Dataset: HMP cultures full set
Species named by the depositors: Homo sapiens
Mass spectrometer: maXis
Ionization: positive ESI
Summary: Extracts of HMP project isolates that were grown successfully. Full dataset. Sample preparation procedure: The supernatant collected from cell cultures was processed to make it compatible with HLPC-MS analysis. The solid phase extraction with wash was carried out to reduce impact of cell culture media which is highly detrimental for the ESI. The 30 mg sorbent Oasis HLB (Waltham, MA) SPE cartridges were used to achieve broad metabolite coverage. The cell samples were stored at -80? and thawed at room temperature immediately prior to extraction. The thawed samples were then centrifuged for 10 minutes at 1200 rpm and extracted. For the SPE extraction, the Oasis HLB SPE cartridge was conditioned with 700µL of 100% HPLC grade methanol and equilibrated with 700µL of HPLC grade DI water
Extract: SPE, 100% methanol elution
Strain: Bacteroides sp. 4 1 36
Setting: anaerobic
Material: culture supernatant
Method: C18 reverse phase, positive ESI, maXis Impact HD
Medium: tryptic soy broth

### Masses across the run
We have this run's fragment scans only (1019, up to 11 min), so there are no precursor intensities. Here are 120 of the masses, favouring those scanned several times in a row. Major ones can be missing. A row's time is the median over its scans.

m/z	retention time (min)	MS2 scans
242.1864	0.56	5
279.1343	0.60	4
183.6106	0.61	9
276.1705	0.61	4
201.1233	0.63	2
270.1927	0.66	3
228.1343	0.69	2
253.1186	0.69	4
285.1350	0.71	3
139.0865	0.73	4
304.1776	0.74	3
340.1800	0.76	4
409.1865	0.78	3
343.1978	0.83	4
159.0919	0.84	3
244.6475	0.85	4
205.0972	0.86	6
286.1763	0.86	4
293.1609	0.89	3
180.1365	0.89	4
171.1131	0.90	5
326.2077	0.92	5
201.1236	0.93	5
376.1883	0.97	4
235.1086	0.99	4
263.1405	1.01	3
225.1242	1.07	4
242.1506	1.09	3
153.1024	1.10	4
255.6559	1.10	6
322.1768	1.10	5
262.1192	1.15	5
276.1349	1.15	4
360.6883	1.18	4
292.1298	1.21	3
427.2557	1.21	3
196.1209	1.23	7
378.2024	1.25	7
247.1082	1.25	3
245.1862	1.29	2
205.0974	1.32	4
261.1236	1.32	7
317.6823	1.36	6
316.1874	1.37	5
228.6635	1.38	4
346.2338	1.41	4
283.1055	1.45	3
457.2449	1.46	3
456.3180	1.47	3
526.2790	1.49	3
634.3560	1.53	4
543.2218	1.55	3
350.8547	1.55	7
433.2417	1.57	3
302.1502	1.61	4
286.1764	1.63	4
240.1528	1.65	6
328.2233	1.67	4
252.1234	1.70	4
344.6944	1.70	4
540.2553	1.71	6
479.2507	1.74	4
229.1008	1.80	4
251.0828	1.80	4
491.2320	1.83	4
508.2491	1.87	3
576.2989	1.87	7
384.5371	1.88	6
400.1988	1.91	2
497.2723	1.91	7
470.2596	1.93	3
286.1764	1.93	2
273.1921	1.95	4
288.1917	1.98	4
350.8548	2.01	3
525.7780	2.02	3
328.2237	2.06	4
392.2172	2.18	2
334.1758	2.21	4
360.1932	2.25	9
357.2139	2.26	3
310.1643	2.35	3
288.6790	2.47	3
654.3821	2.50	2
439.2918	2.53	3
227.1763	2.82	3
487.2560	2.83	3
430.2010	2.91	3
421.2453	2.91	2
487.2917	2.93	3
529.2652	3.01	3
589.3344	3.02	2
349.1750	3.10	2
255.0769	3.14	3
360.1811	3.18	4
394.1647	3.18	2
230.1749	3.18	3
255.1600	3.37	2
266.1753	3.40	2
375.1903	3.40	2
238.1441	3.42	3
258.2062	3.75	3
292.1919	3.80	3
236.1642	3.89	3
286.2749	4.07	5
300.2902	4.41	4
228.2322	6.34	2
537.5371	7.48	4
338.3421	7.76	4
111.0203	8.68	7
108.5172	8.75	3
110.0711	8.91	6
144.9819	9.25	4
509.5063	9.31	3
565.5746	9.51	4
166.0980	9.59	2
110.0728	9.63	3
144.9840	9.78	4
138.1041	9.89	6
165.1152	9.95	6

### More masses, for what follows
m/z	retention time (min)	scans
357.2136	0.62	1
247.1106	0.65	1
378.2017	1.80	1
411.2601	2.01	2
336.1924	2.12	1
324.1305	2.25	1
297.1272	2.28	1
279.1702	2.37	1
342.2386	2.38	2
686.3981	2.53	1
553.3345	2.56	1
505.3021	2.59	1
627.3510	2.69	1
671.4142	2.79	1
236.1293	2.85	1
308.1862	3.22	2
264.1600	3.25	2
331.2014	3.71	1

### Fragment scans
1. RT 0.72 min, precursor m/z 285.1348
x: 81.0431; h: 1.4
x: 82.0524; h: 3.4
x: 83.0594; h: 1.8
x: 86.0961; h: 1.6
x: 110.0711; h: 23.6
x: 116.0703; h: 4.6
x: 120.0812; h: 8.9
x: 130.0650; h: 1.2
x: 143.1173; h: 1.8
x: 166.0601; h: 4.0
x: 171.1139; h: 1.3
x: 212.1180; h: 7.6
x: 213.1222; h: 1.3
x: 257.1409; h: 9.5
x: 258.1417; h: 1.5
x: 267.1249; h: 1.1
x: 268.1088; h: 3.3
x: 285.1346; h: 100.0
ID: [M+H]+ of C15H16N4O2; a weak lead is CYCLO(-HIS-PHE), O=C1NC(Cc2cnc[nH]2)C(=O)NC1Cc1ccccc1 or something close to it. (p = 0.70).
Annotated peaks:
  m/z 83.0594 C4H7N2+
  m/z 86.0961 C5H12N+
  m/z 110.0711 C5H8N3+
  m/z 116.0703 C5H10NO2+
  m/z 130.0650 C9H8N+
  m/z 166.0601 C7H8N3O2+
  m/z 212.1180 C13H14N3+
  m/z 257.1409 C14H17N4O+
  m/z 267.1249 C15H15N4O+
  m/z 268.1088 C15H14N3O2+
  m/z 285.1346 C15H17N4O2+ precursor

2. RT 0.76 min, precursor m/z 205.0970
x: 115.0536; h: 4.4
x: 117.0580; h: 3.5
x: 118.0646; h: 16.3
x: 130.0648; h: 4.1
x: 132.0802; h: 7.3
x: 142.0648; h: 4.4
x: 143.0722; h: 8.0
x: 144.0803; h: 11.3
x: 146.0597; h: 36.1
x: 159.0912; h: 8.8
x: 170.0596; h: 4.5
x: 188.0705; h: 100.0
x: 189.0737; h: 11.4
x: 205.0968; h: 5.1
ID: Tryptophan, C11H12N2O2, [M+H]+, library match (level 2). SMILES NC(Cc1c[nH]c2ccccc12)C(=O)O The spectrum does not separate it from O=C(O)CNCc1c[nH]c2ccccc12.
Annotated peaks:
  m/z 115.0536 C9H7+
  m/z 118.0646 C8H8N+
  m/z 130.0648 C9H8N+
  m/z 132.0802 C9H10N+
  m/z 142.0648 C10H8N+
  m/z 144.0803 C10H10N+
  m/z 146.0597 C9H8NO+
  m/z 159.0912 C10H11N2+
  m/z 170.0596 C11H8NO+
  m/z 188.0705 C11H10NO2+
  m/z 205.0968 C11H13N2O2+ precursor

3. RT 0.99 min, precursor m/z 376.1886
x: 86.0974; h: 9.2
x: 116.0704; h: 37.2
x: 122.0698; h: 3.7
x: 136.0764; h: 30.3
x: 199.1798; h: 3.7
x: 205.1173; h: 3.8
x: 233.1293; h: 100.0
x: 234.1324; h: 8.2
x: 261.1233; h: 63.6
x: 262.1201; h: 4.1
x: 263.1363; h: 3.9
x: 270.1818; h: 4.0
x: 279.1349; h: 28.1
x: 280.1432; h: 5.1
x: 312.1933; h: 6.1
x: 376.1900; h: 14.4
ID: [M+H]+ of C19H25N3O5; probably Pro-Tyr-Pro, O=C(NC(Cc1ccc(O)cc1)C(=O)N1CCCC1C(=O)O)C1CCCN1 or a near isomer. (p = 0.72).
Annotated peaks:
  m/z 86.0974 C5H12N+
  m/z 116.0704 C5H10NO2+
  m/z 136.0764 C8H10NO+
  m/z 233.1293 C13H17N2O2+
  m/z 261.1233 C14H17N2O3+
  m/z 279.1349 C14H19N2O4+
  m/z 280.1432 C17H18N3O+
  m/z 376.1900 C19H26N3O5+ precursor

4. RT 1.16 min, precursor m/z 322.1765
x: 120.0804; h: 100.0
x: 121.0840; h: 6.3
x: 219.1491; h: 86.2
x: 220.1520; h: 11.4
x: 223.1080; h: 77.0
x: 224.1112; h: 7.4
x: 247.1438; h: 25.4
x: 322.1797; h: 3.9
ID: [M+H]+ of C16H23N3O4; probably Val-Phe-Gly, CC(C)C(N)C(=O)NC(Cc1ccccc1)C(=O)NCC(=O)O or a near isomer. (p = 0.79).
Annotated peaks:
  m/z 219.1491 C13H19N2O+
  m/z 223.1080 C11H15N2O3+
  m/z 247.1438 C14H19N2O2+

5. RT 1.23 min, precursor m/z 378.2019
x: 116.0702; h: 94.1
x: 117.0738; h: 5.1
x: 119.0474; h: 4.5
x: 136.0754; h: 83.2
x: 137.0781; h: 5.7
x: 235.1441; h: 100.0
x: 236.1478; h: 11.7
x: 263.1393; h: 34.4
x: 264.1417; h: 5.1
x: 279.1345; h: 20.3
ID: [M+H]+ of C19H27N3O5; probably Tyr-Val-Pro, CC(C)C(NC(=O)C(N)Cc1ccc(O)cc1)C(=O)N1CCCC1C(=O)O or a near isomer. (p = 0.70).
Annotated peaks:
  m/z 116.0702 C5H10NO2+
  m/z 136.0754 C8H10NO+
  m/z 235.1441 C13H19N2O2+
  m/z 263.1393 C14H19N2O3+
  m/z 279.1345 C14H19N2O4+

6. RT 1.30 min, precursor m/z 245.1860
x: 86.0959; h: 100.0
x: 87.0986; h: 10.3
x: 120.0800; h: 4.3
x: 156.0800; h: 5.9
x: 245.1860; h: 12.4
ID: Neutral formula C12H24N2O3 ([M+H]+); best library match Leucylleucine, SMILES CC(C)CC(N)C(=O)NC(CC(C)C)C(=O)O. Could also be H-Leu-Ile-OH (CCC(C)C(NC(=O)C(N)CC(C)C)C(=O)O).
Annotated peaks:
  m/z 86.0959 C5H12N+
  m/z 245.1860 C12H25N2O3+ precursor

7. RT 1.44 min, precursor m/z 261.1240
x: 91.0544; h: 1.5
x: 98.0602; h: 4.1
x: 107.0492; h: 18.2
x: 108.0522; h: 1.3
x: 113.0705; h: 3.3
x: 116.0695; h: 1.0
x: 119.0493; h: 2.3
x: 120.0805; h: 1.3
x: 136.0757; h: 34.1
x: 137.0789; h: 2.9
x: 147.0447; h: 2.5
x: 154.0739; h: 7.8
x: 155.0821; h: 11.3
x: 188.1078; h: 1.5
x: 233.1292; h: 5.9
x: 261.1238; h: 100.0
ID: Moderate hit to cyclo(tyrosyl-prolyl), O=C1C(Cc2ccc(O)cc2)N=C(O)C2CCCN12; C14H16N2O3 as [M+H]+. The formula is firmer than the structure.
Annotated peaks:
  m/z 91.0544 C7H7+
  m/z 98.0602 C5H8NO+
  m/z 107.0492 C7H7O+
  m/z 113.0705 C5H9N2O+
  m/z 119.0493 C8H7O+
  m/z 136.0757 C8H10NO+
  m/z 147.0447 C9H7O2+
  m/z 154.0739 C7H10N2O2+•
  m/z 155.0821 C7H11N2O2+
  m/z 188.1078 C12H14NO+
  m/z 233.1292 C13H17N2O2+
  m/z 261.1238 C14H17N2O3+ precursor

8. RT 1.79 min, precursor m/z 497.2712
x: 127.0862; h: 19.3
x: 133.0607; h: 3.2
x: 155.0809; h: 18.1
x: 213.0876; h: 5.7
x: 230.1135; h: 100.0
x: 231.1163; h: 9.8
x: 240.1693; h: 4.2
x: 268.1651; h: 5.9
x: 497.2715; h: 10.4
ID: [M+H]+ of C22H36N6O7; a weak lead is CCC(C)C(NC(=O)C1CCCN1C(=O)CN)C(=O)N1CCCC1C(=O)NC(CC(N)=O)C(=O)O or something close to it. (p = 0.52).
Annotated peaks:
  m/z 127.0862 C6H11N2O+
  m/z 155.0809 C7H11N2O2+
  m/z 230.1135 C9H16N3O4+
  m/z 240.1693 C12H22N3O2+
  m/z 268.1651 C13H22N3O3+
  m/z 497.2715 C22H37N6O7+ precursor

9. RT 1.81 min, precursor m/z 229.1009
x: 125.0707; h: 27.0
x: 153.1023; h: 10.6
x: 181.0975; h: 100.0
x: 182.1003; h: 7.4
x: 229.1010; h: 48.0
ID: [M+H]+ of C10H16N2O2S; a weak lead is cyclo(methionylpropyl), CSCCC1NC(=O)C2CCCN2C1=O or something close to it. (p = 0.60).
Annotated peaks:
  m/z 125.0707 C6H9N2O+
  m/z 153.1023 C8H13N2O+
  m/z 181.0975 C9H13N2O2+
  m/z 229.1010 C10H17N2O2S+ precursor

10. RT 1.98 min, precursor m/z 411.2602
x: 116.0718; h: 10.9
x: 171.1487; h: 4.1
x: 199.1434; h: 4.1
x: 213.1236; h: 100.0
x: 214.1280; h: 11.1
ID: [M+H]+ of C20H34N4O5; probably CC(C)C(N)C(=O)NC(C(=O)N1CCCC1C(=O)N1CCCC1C(=O)O)C(C)C or a near isomer. (p = 0.78). Likely class: Polypeptides.
Annotated peaks:
  m/z 171.1487 C9H19N2O+
  m/z 199.1434 C10H19N2O2+
  m/z 213.1236 C10H17N2O3+

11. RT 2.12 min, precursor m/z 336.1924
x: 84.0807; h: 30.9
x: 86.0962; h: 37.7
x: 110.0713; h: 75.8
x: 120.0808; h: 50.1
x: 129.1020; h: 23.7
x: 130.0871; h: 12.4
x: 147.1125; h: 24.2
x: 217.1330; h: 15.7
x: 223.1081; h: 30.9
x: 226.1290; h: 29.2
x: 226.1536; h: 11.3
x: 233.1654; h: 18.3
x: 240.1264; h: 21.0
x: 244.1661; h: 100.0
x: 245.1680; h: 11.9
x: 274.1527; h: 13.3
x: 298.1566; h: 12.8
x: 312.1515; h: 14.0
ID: [M+H]+ of C17H25N3O4; a weak lead is Leu-Phe-Gly, CC(C)CC(N)C(=O)NC(Cc1ccccc1)C(=O)NCC(=O)O or something close to it. (p = 0.52). Likely class: Polypeptides. A better scan would help confirm this.
Annotated peaks:
  m/z 84.0807 C5H10N+
  m/z 86.0962 C5H12N+
  m/z 110.0713 C5H8N3+
  m/z 129.1020 C6H13N2O+
  m/z 130.0871 C6H12NO2+
  m/z 147.1125 C6H15N2O2+
  m/z 217.1330 C13H17N2O+
  m/z 223.1081 C11H15N2O3+
  m/z 226.1290 C11H18N2O3+•
  m/z 226.1536 C11H20N3O2+
  m/z 233.1654 C14H21N2O+
  m/z 240.1264 C15H16N2O+•
  m/z 244.1661 C11H22N3O3+
  m/z 274.1527 C15H20N3O2+
Structure candidates for C17H25N3O4 [M+H]+, most likely first:
  0.34 Leu-Phe-Gly, CC(C)CC(N)C(=O)NC(Cc1ccccc1)C(=O)NCC(=O)O
  0.06 Ile-Phe-Gly, CCC(C)C(N)C(=O)NC(Cc1ccccc1)C(=O)NCC(=O)O
  0.60 not listed

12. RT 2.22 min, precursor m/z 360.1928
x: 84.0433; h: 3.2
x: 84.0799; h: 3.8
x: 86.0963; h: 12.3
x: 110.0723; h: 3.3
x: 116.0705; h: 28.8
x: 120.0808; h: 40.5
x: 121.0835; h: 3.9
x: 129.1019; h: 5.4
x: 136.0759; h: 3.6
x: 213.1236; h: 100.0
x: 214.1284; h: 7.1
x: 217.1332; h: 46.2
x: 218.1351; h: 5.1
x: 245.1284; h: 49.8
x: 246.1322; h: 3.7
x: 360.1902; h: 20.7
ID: [M+H]+ of C19H25N3O4; probably Phe-Pro-Pro, NC(Cc1ccccc1)C(=O)N1CCCC1C(=O)N1CCCC1C(=O)O or a near isomer. (p = 0.73).
Annotated peaks:
  m/z 86.0963 C5H12N+
  m/z 116.0705 C5H10NO2+
  m/z 129.1019 C6H13N2O+
  m/z 213.1236 C10H17N2O3+
  m/z 217.1332 C13H17N2O+
  m/z 245.1284 C14H17N2O2+
  m/z 360.1902 C19H26N3O4+ precursor

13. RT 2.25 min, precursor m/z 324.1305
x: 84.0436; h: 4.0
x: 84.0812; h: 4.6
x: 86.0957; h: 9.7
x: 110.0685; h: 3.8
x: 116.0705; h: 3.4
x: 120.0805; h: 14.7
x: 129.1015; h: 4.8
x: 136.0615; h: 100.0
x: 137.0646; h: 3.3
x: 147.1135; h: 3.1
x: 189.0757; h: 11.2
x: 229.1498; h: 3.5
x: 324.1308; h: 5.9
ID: [M+H]+ of C13H17N5O5; probably CCOC1OC2C(CO)OC(n3cnc4c(N)ncnc43)C2O1 or a near isomer. (p = 0.75).
Annotated peaks:
  m/z 84.0436 C4H6NO+
  m/z 84.0812 C5H10N+
  m/z 86.0957 C5H12N+
  m/z 129.1015 C6H13N2O+
  m/z 136.0615 C5H6N5+
  m/z 324.1308 C13H18N5O5+ precursor
Structure candidates for C13H17N5O5 [M+H]+, most likely first:
  0.18 CCOC1OC2C(CO)OC(n3cnc4c(N)ncnc43)C2O1
  0.06 CCC(=O)OC1C(O)C(CO)OC1n1cnc2c(N)ncnc21
  0.76 not listed

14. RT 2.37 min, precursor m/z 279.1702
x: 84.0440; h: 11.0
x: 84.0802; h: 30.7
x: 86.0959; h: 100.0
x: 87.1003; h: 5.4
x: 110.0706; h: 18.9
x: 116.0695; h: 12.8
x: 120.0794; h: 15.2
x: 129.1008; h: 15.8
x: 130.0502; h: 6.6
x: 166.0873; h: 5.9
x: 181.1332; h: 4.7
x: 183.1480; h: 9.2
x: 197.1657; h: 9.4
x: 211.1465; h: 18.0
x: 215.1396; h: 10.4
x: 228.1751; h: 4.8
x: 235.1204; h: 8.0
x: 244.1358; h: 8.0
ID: [M+H]+ of C15H22N2O3; a weak lead is H-Leu-Phe-OH, CC(C)CC(N)C(=O)NC(Cc1ccccc1)C(=O)O or something close to it. (p = 0.56).
Annotated peaks:
  m/z 84.0440 C4H6NO+
  m/z 84.0802 C5H10N+
  m/z 86.0959 C5H12N+
  m/z 116.0695 C5H10NO2+
  m/z 129.1008 C6H13N2O+
  m/z 130.0502 C5H8NO3+
  m/z 181.1332 C10H17N2O+
  m/z 183.1480 C10H19N2O+
  m/z 197.1657 C11H21N2O+
  m/z 215.1396 C10H19N2O3+
Structure candidates for C15H22N2O3 [M+H]+, most likely first:
  0.08 H-Leu-Phe-OH, CC(C)CC(N)C(=O)NC(Cc1ccccc1)C(=O)O
  0.07 H-Ile-Phe, CCC(C)C(N)C(=O)NC(Cc1ccccc1)C(=O)O
  0.85 not listed

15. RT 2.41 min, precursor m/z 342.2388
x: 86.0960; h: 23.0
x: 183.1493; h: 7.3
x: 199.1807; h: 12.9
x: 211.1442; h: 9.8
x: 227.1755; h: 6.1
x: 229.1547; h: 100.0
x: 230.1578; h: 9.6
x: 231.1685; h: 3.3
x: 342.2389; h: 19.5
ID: Tentative: diprotin A (C17H31N3O4, [M+H]+), CCC(C)C(N)C(=O)N1CCCC1C(=O)NC(C(=O)O)C(C)CC, or a close isomer.
Annotated peaks:
  m/z 86.0960 C5H12N+
  m/z 183.1493 C10H19N2O+
  m/z 211.1442 C11H19N2O2+
  m/z 229.1547 C11H21N2O3+
  m/z 342.2389 C17H32N3O4+ precursor

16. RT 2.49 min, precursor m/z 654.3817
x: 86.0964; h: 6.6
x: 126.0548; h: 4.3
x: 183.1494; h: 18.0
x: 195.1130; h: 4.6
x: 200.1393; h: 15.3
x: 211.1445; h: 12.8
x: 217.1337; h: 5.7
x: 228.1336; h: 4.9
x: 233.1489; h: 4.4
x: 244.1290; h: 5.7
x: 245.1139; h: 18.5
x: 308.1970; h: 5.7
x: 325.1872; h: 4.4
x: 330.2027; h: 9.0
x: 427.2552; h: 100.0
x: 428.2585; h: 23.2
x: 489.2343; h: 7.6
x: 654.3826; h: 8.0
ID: [M+H]+ of C30H51N7O9; a weak lead is CCC(C)C(NC(=O)C(N)CC(N)=O)C(=O)N1CCCC1C(=O)N1CCCC1C(=O)NC(CC(C)C)C(=O)NC(C(=O)O)C(C)O or something close to it. (p = 0.52). Likely class: Polypeptides.
Annotated peaks:
  m/z 86.0964 C5H12N+
  m/z 126.0548 C6H8NO2+
  m/z 183.1494 C10H19N2O+
  m/z 195.1130 C10H15N2O2+
  m/z 200.1393 C9H18N3O2+
  m/z 211.1445 C11H19N2O2+
  m/z 217.1337 C13H17N2O+
  m/z 228.1336 C10H18N3O3+
  m/z 308.1970 C16H26N3O3+
  m/z 654.3826 C30H52N7O9+ precursor
Structure candidates for C30H51N7O9 [M+H]+, most likely first:
  0.37 CCC(C)C(NC(=O)C(N)CC(N)=O)C(=O)N1CCCC1C(=O)N1CCCC1C(=O)NC(CC(C)C)C(=O)NC(C(=O)O)C(C)O
  0.06 CC(C)CC(NC(=O)C1CCCN1C(=O)C1CCCN1C(=O)C(CC(C)C)NC(=O)C(N)CC(N)=O)C(=O)NC(C(=O)O)C(C)O
  0.57 not listed

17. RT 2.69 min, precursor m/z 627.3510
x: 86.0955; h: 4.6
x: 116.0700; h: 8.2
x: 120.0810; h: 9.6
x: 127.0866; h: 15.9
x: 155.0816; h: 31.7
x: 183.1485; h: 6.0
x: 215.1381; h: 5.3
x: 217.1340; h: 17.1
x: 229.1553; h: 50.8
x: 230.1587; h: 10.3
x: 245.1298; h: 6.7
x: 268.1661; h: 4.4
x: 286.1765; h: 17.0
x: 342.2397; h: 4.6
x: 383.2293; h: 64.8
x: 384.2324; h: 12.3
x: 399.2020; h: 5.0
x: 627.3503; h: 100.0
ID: [M+H]+ of C32H46N6O7; a weak lead is Isoleucine, L-prolyl-phenylalanyl-prolylglycyl-prolyl-, CCC(C)C(NC(=O)C1CCCN1C(=O)CNC(=O)C1CCCN1C(=O)C(Cc1ccccc1)NC(=O)C1CCCN1)C(=O)O or something close to it. (p = 0.70).
Annotated peaks:
  m/z 86.0955 C5H12N+
  m/z 116.0700 C5H10NO2+
  m/z 127.0866 C6H11N2O+
  m/z 155.0816 C7H11N2O2+
  m/z 183.1485 C10H19N2O+
  m/z 215.1381 C10H19N2O3+
  m/z 217.1340 C13H17N2O+
  m/z 229.1553 C11H21N2O3+
  m/z 245.1298 C14H17N2O2+
  m/z 268.1661 C13H22N3O3+
  m/z 286.1765 C13H24N3O4+
  m/z 399.2020 C21H27N4O4+
  m/z 627.3503 C32H47N6O7+ precursor

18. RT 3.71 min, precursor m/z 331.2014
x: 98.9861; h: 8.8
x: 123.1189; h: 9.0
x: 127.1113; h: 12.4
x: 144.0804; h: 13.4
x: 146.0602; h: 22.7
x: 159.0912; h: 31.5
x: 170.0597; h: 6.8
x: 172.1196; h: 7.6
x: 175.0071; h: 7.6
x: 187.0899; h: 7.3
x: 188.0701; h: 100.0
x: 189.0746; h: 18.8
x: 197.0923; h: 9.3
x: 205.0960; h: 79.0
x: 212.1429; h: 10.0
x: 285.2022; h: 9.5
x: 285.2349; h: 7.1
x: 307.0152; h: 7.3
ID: Tentative: Trp-C8:0 (C19H26N2O3, [M+H]+), C(CCCC)CCC(=O)NC(Cc1c[nH]c2ccccc12)C(=O)O, or a close isomer.
Annotated peaks:
  m/z 127.1113 C8H15O+
  m/z 144.0804 C10H10N+
  m/z 146.0602 C9H8NO+
  m/z 159.0912 C10H11N2+
  m/z 170.0597 C11H8NO+
  m/z 188.0701 C11H10NO2+
  m/z 205.0960 C11H13N2O2+

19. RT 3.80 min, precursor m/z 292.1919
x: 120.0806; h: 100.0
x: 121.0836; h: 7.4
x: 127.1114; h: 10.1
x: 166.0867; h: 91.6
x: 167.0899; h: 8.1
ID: Neutral formula C17H25NO3 ([M+H]+); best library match Phe-C8:0, SMILES CCCCCCCC(=O)NC(Cc1ccccc1)C(=O)O.
Annotated peaks:
  m/z 127.1114 C8H15O+ (piece *C(=O)CCCCCCC)
  m/z 166.0867 C9H12NO2+ (piece *NC(Cc1ccccc1)C(=O)O)

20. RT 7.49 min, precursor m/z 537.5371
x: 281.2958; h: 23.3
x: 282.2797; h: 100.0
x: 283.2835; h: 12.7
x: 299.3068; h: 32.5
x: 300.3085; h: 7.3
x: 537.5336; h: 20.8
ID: [M+H]+ of C34H68N2O2; a weak lead is N-[2-(hexadecanoylamino)ethyl]hexadecanamide, CCCCCCCCCCCCCCCC(=O)NCCNC(=O)CCCCCCCCCCCCCCC or something close to it. (p = 0.68).
Annotated peaks:
  m/z 281.2958 C18H37N2+
  m/z 282.2797 C18H36NO+
  m/z 299.3068 C18H39N2O+
  m/z 537.5336 C34H69N2O2+ precursor

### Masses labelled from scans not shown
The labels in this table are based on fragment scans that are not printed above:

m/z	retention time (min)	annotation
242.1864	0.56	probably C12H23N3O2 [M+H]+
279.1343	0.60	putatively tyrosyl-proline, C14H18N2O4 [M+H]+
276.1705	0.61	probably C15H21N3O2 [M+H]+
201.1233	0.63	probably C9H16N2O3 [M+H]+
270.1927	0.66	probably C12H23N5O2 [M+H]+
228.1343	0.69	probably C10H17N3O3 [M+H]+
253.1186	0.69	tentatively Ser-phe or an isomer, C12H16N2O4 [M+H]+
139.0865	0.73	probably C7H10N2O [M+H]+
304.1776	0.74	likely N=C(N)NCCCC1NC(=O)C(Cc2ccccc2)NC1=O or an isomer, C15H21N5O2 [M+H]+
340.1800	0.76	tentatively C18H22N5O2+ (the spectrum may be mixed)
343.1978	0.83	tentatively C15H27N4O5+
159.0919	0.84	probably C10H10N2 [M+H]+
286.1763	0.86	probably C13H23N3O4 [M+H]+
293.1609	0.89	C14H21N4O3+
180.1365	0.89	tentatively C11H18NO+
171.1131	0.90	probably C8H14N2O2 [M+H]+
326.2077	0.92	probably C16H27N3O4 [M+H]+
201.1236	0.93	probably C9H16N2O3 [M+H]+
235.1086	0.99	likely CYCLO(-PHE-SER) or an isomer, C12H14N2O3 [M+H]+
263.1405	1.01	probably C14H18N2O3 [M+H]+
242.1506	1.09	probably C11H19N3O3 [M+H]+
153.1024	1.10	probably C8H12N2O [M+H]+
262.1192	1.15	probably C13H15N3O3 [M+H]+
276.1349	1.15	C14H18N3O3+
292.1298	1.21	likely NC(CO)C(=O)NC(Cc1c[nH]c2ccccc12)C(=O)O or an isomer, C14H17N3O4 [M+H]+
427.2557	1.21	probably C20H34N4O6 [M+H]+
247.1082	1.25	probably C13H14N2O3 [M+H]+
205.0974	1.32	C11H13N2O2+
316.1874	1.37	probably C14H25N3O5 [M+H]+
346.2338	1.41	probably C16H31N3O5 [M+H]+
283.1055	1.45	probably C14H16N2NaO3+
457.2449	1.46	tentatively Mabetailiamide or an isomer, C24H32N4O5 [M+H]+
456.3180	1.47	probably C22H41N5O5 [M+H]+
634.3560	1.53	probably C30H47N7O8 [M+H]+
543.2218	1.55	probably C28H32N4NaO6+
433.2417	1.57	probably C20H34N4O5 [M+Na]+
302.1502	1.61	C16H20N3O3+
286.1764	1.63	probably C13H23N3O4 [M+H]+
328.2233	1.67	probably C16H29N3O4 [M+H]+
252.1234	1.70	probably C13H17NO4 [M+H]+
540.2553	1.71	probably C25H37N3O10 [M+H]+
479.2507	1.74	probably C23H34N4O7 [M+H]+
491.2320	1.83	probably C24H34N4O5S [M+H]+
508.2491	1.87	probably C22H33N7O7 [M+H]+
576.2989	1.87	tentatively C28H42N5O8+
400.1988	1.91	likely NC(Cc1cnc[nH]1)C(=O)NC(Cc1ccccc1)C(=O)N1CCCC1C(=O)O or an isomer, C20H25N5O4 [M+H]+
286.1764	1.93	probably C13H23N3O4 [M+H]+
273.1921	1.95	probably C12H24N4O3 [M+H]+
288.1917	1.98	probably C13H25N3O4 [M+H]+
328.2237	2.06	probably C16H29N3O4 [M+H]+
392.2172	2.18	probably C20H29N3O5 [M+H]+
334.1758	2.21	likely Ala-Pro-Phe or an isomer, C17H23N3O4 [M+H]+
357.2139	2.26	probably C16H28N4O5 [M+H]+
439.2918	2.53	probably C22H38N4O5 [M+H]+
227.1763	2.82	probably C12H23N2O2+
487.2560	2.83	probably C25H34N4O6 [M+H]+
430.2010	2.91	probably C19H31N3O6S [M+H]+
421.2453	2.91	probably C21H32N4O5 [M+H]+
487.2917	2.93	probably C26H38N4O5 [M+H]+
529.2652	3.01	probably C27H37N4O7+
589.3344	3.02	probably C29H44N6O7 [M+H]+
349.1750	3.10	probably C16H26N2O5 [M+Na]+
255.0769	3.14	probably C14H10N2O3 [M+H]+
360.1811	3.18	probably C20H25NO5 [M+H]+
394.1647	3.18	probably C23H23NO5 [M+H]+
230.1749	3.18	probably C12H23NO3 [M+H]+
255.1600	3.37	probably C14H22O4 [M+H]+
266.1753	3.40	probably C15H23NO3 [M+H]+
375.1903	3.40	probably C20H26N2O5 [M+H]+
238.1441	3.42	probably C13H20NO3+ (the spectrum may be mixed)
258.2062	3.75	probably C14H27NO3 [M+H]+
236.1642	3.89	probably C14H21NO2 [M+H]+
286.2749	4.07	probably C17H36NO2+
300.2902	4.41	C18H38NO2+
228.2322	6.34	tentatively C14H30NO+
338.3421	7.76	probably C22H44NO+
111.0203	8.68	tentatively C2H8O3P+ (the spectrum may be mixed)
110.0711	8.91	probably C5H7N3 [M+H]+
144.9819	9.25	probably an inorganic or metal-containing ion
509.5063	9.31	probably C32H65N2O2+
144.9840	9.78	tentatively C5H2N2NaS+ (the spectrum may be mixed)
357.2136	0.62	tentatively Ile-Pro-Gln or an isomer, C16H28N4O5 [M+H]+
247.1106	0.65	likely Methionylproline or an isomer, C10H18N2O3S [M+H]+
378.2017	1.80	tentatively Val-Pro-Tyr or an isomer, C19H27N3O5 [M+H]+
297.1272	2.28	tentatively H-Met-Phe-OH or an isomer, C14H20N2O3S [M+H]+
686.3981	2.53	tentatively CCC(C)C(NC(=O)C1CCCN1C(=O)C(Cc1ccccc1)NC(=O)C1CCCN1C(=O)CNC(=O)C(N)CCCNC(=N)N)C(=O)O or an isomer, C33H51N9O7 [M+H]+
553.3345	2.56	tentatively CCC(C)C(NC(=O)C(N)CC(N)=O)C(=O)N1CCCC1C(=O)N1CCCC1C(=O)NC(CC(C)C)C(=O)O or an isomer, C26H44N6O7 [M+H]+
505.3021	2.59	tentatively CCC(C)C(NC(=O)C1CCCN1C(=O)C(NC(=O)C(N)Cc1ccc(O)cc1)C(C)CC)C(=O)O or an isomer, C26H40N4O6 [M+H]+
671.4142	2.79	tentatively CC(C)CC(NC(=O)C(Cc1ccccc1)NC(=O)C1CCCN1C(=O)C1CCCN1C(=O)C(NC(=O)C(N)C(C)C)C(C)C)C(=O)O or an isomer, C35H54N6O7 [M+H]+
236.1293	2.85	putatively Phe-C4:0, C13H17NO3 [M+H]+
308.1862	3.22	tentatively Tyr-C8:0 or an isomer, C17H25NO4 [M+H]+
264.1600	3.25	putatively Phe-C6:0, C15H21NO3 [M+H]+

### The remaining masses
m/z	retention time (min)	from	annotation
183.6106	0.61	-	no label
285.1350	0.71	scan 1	tentatively CYCLO(-HIS-PHE) or an isomer, C15H16N4O2 [M+H]+
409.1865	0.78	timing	probably [2M+H]+ of the molecule that gives 205.0972 (putatively Tryptophan or an isomer)
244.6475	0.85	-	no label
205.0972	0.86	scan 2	putatively Tryptophan or an isomer, C11H12N2O2 [M+H]+
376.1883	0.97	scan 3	likely Pro-Tyr-Pro or an isomer, C19H25N3O5 [M+H]+
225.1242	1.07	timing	probably [M+H-NH3]+ of the molecule that gives 242.1506 (C11H19N3O3)
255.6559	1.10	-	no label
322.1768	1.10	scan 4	likely Val-Phe-Gly or an isomer, C16H23N3O4 [M+H]+
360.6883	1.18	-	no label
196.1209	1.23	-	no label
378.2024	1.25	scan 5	likely Tyr-Val-Pro or an isomer, C19H27N3O5 [M+H]+
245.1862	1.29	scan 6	putatively Leucylleucine or an isomer, C12H24N2O3 [M+H]+
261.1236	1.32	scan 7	tentatively cyclo(tyrosyl-prolyl) or an isomer, C14H16N2O3 [M+H]+
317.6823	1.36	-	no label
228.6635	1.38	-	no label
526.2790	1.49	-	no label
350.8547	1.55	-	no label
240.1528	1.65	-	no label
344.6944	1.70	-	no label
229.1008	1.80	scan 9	tentatively cyclo(methionylpropyl) or an isomer, C10H16N2O2S [M+H]+
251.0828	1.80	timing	probably [M+Na]+ of the molecule that gives 229.1008 (tentatively cyclo(methionylpropyl) or an isomer)
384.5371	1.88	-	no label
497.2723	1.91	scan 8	tentatively CCC(C)C(NC(=O)C1CCCN1C(=O)CN)C(=O)N1CCCC1C(=O)NC(CC(N)=O)C(=O)O or an isomer, C22H36N6O7 [M+H]+
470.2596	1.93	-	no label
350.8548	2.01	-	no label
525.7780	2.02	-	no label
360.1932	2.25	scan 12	likely Phe-Pro-Pro or an isomer, C19H25N3O4 [M+H]+
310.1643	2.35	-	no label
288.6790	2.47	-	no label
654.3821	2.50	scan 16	tentatively CCC(C)C(NC(=O)C(N)CC(N)=O)C(=O)N1CCCC1C(=O)N1CCCC1C(=O)NC(CC(C)C)C(=O)NC(C(=O)O)C(C)O or an isomer, C30H51N7O9 [M+H]+
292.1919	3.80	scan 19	putatively Phe-C8:0, C17H25NO3 [M+H]+
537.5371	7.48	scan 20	tentatively N-[2-(hexadecanoylamino)ethyl]hexadecanamide or an isomer, C34H68N2O2 [M+H]+, usually a lab contaminant
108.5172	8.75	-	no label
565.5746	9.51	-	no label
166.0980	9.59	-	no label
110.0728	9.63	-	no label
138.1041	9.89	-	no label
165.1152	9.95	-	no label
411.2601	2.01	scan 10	likely CC(C)C(N)C(=O)NC(C(=O)N1CCCC1C(=O)N1CCCC1C(=O)O)C(C)C or an isomer, C20H34N4O5 [M+H]+
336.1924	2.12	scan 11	tentatively Leu-Phe-Gly or an isomer, C17H25N3O4 [M+H]+
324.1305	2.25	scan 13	likely CCOC1OC2C(CO)OC(n3cnc4c(N)ncnc43)C2O1 or an isomer, C13H17N5O5 [M+H]+
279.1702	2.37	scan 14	tentatively H-Leu-Phe-OH or an isomer, C15H22N2O3 [M+H]+
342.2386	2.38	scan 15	tentatively diprotin A or an isomer, C17H31N3O4 [M+H]+
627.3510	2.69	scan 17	tentatively Isoleucine, L-prolyl-phenylalanyl-prolylglycyl-prolyl- or an isomer, C32H46N6O7 [M+H]+
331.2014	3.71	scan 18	tentatively Trp-C8:0 or an isomer, C19H26N2O3 [M+H]+

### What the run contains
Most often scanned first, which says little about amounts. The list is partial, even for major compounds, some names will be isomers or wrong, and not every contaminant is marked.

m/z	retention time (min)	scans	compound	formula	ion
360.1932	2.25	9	likely Phe-Pro-Pro or an isomer	C19H25N3O4	[M+H]+
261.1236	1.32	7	tentatively cyclo(tyrosyl-prolyl) or an isomer	C14H16N2O3	[M+H]+
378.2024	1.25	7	likely Tyr-Val-Pro or an isomer	C19H27N3O5	[M+H]+
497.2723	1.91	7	tentatively CCC(C)C(NC(=O)C1CCCN1C(=O)CN)C(=O)N1CCCC1C(=O)NC(CC(N)=O)C(=O)O or an isomer	C22H36N6O7	[M+H]+
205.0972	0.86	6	putatively Tryptophan or an isomer	C11H12N2O2	[M+H]+
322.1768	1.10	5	likely Val-Phe-Gly or an isomer	C16H23N3O4	[M+H]+
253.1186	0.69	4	tentatively Ser-phe or an isomer	C12H16N2O4	[M+H]+
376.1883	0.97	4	likely Pro-Tyr-Pro or an isomer	C19H25N3O5	[M+H]+
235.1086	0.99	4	likely CYCLO(-PHE-SER) or an isomer	C12H14N2O3	[M+H]+
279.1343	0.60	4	putatively tyrosyl-proline	C14H18N2O4	[M+H]+
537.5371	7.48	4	tentatively N-[2-(hexadecanoylamino)ethyl]hexadecanamide or an isomer, usually a lab contaminant	C34H68N2O2	[M+H]+
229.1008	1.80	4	tentatively cyclo(methionylpropyl) or an isomer	C10H16N2O2S	[M+H]+
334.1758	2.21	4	likely Ala-Pro-Phe or an isomer	C17H23N3O4	[M+H]+
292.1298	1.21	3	likely NC(CO)C(=O)NC(Cc1c[nH]c2ccccc12)C(=O)O or an isomer	C14H17N3O4	[M+H]+
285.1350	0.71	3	tentatively CYCLO(-HIS-PHE) or an isomer	C15H16N4O2	[M+H]+
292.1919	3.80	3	putatively Phe-C8:0	C17H25NO3	[M+H]+
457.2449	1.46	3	tentatively Mabetailiamide or an isomer	C24H32N4O5	[M+H]+
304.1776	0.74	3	likely N=C(N)NCCCC1NC(=O)C(Cc2ccccc2)NC1=O or an isomer	C15H21N5O2	[M+H]+
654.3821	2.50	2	tentatively CCC(C)C(NC(=O)C(N)CC(N)=O)C(=O)N1CCCC1C(=O)N1CCCC1C(=O)NC(CC(C)C)C(=O)NC(C(=O)O)C(C)O or an isomer	C30H51N7O9	[M+H]+
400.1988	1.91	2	likely NC(Cc1cnc[nH]1)C(=O)NC(Cc1ccccc1)C(=O)N1CCCC1C(=O)O or an isomer	C20H25N5O4	[M+H]+
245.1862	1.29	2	putatively Leucylleucine or an isomer	C12H24N2O3	[M+H]+
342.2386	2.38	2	tentatively diprotin A or an isomer	C17H31N3O4	[M+H]+
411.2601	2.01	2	likely CC(C)C(N)C(=O)NC(C(=O)N1CCCC1C(=O)N1CCCC1C(=O)O)C(C)C or an isomer	C20H34N4O5	[M+H]+
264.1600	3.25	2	putatively Phe-C6:0	C15H21NO3	[M+H]+
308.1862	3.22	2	tentatively Tyr-C8:0 or an isomer	C17H25NO4	[M+H]+
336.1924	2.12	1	tentatively Leu-Phe-Gly or an isomer	C17H25N3O4	[M+H]+
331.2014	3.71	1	tentatively Trp-C8:0 or an isomer	C19H26N2O3	[M+H]+
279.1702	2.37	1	tentatively H-Leu-Phe-OH or an isomer	C15H22N2O3	[M+H]+
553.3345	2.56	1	tentatively CCC(C)C(NC(=O)C(N)CC(N)=O)C(=O)N1CCCC1C(=O)N1CCCC1C(=O)NC(CC(C)C)C(=O)O or an isomer	C26H44N6O7	[M+H]+
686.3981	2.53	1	tentatively CCC(C)C(NC(=O)C1CCCN1C(=O)C(Cc1ccccc1)NC(=O)C1CCCN1C(=O)CNC(=O)C(N)CCCNC(=N)N)C(=O)O or an isomer	C33H51N9O7	[M+H]+
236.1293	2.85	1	putatively Phe-C4:0	C13H17NO3	[M+H]+
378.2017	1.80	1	tentatively Val-Pro-Tyr or an isomer	C19H27N3O5	[M+H]+
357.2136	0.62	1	tentatively Ile-Pro-Gln or an isomer	C16H28N4O5	[M+H]+
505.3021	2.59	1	tentatively CCC(C)C(NC(=O)C1CCCN1C(=O)C(NC(=O)C(N)Cc1ccc(O)cc1)C(C)CC)C(=O)O or an isomer	C26H40N4O6	[M+H]+
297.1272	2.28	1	tentatively H-Met-Phe-OH or an isomer	C14H20N2O3S	[M+H]+
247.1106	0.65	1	likely Methionylproline or an isomer	C10H18N2O3S	[M+H]+
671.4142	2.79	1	tentatively CC(C)CC(NC(=O)C(Cc1ccccc1)NC(=O)C1CCCN1C(=O)C1CCCN1C(=O)C(NC(=O)C(N)C(C)C)C(C)C)C(=O)O or an isomer	C35H54N6O7	[M+H]+
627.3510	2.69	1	tentatively Isoleucine, L-prolyl-phenylalanyl-prolylglycyl-prolyl- or an isomer	C32H46N6O7	[M+H]+
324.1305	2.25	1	likely CCOC1OC2C(CO)OC(n3cnc4c(N)ncnc43)C2O1 or an isomer	C13H17N5O5	[M+H]+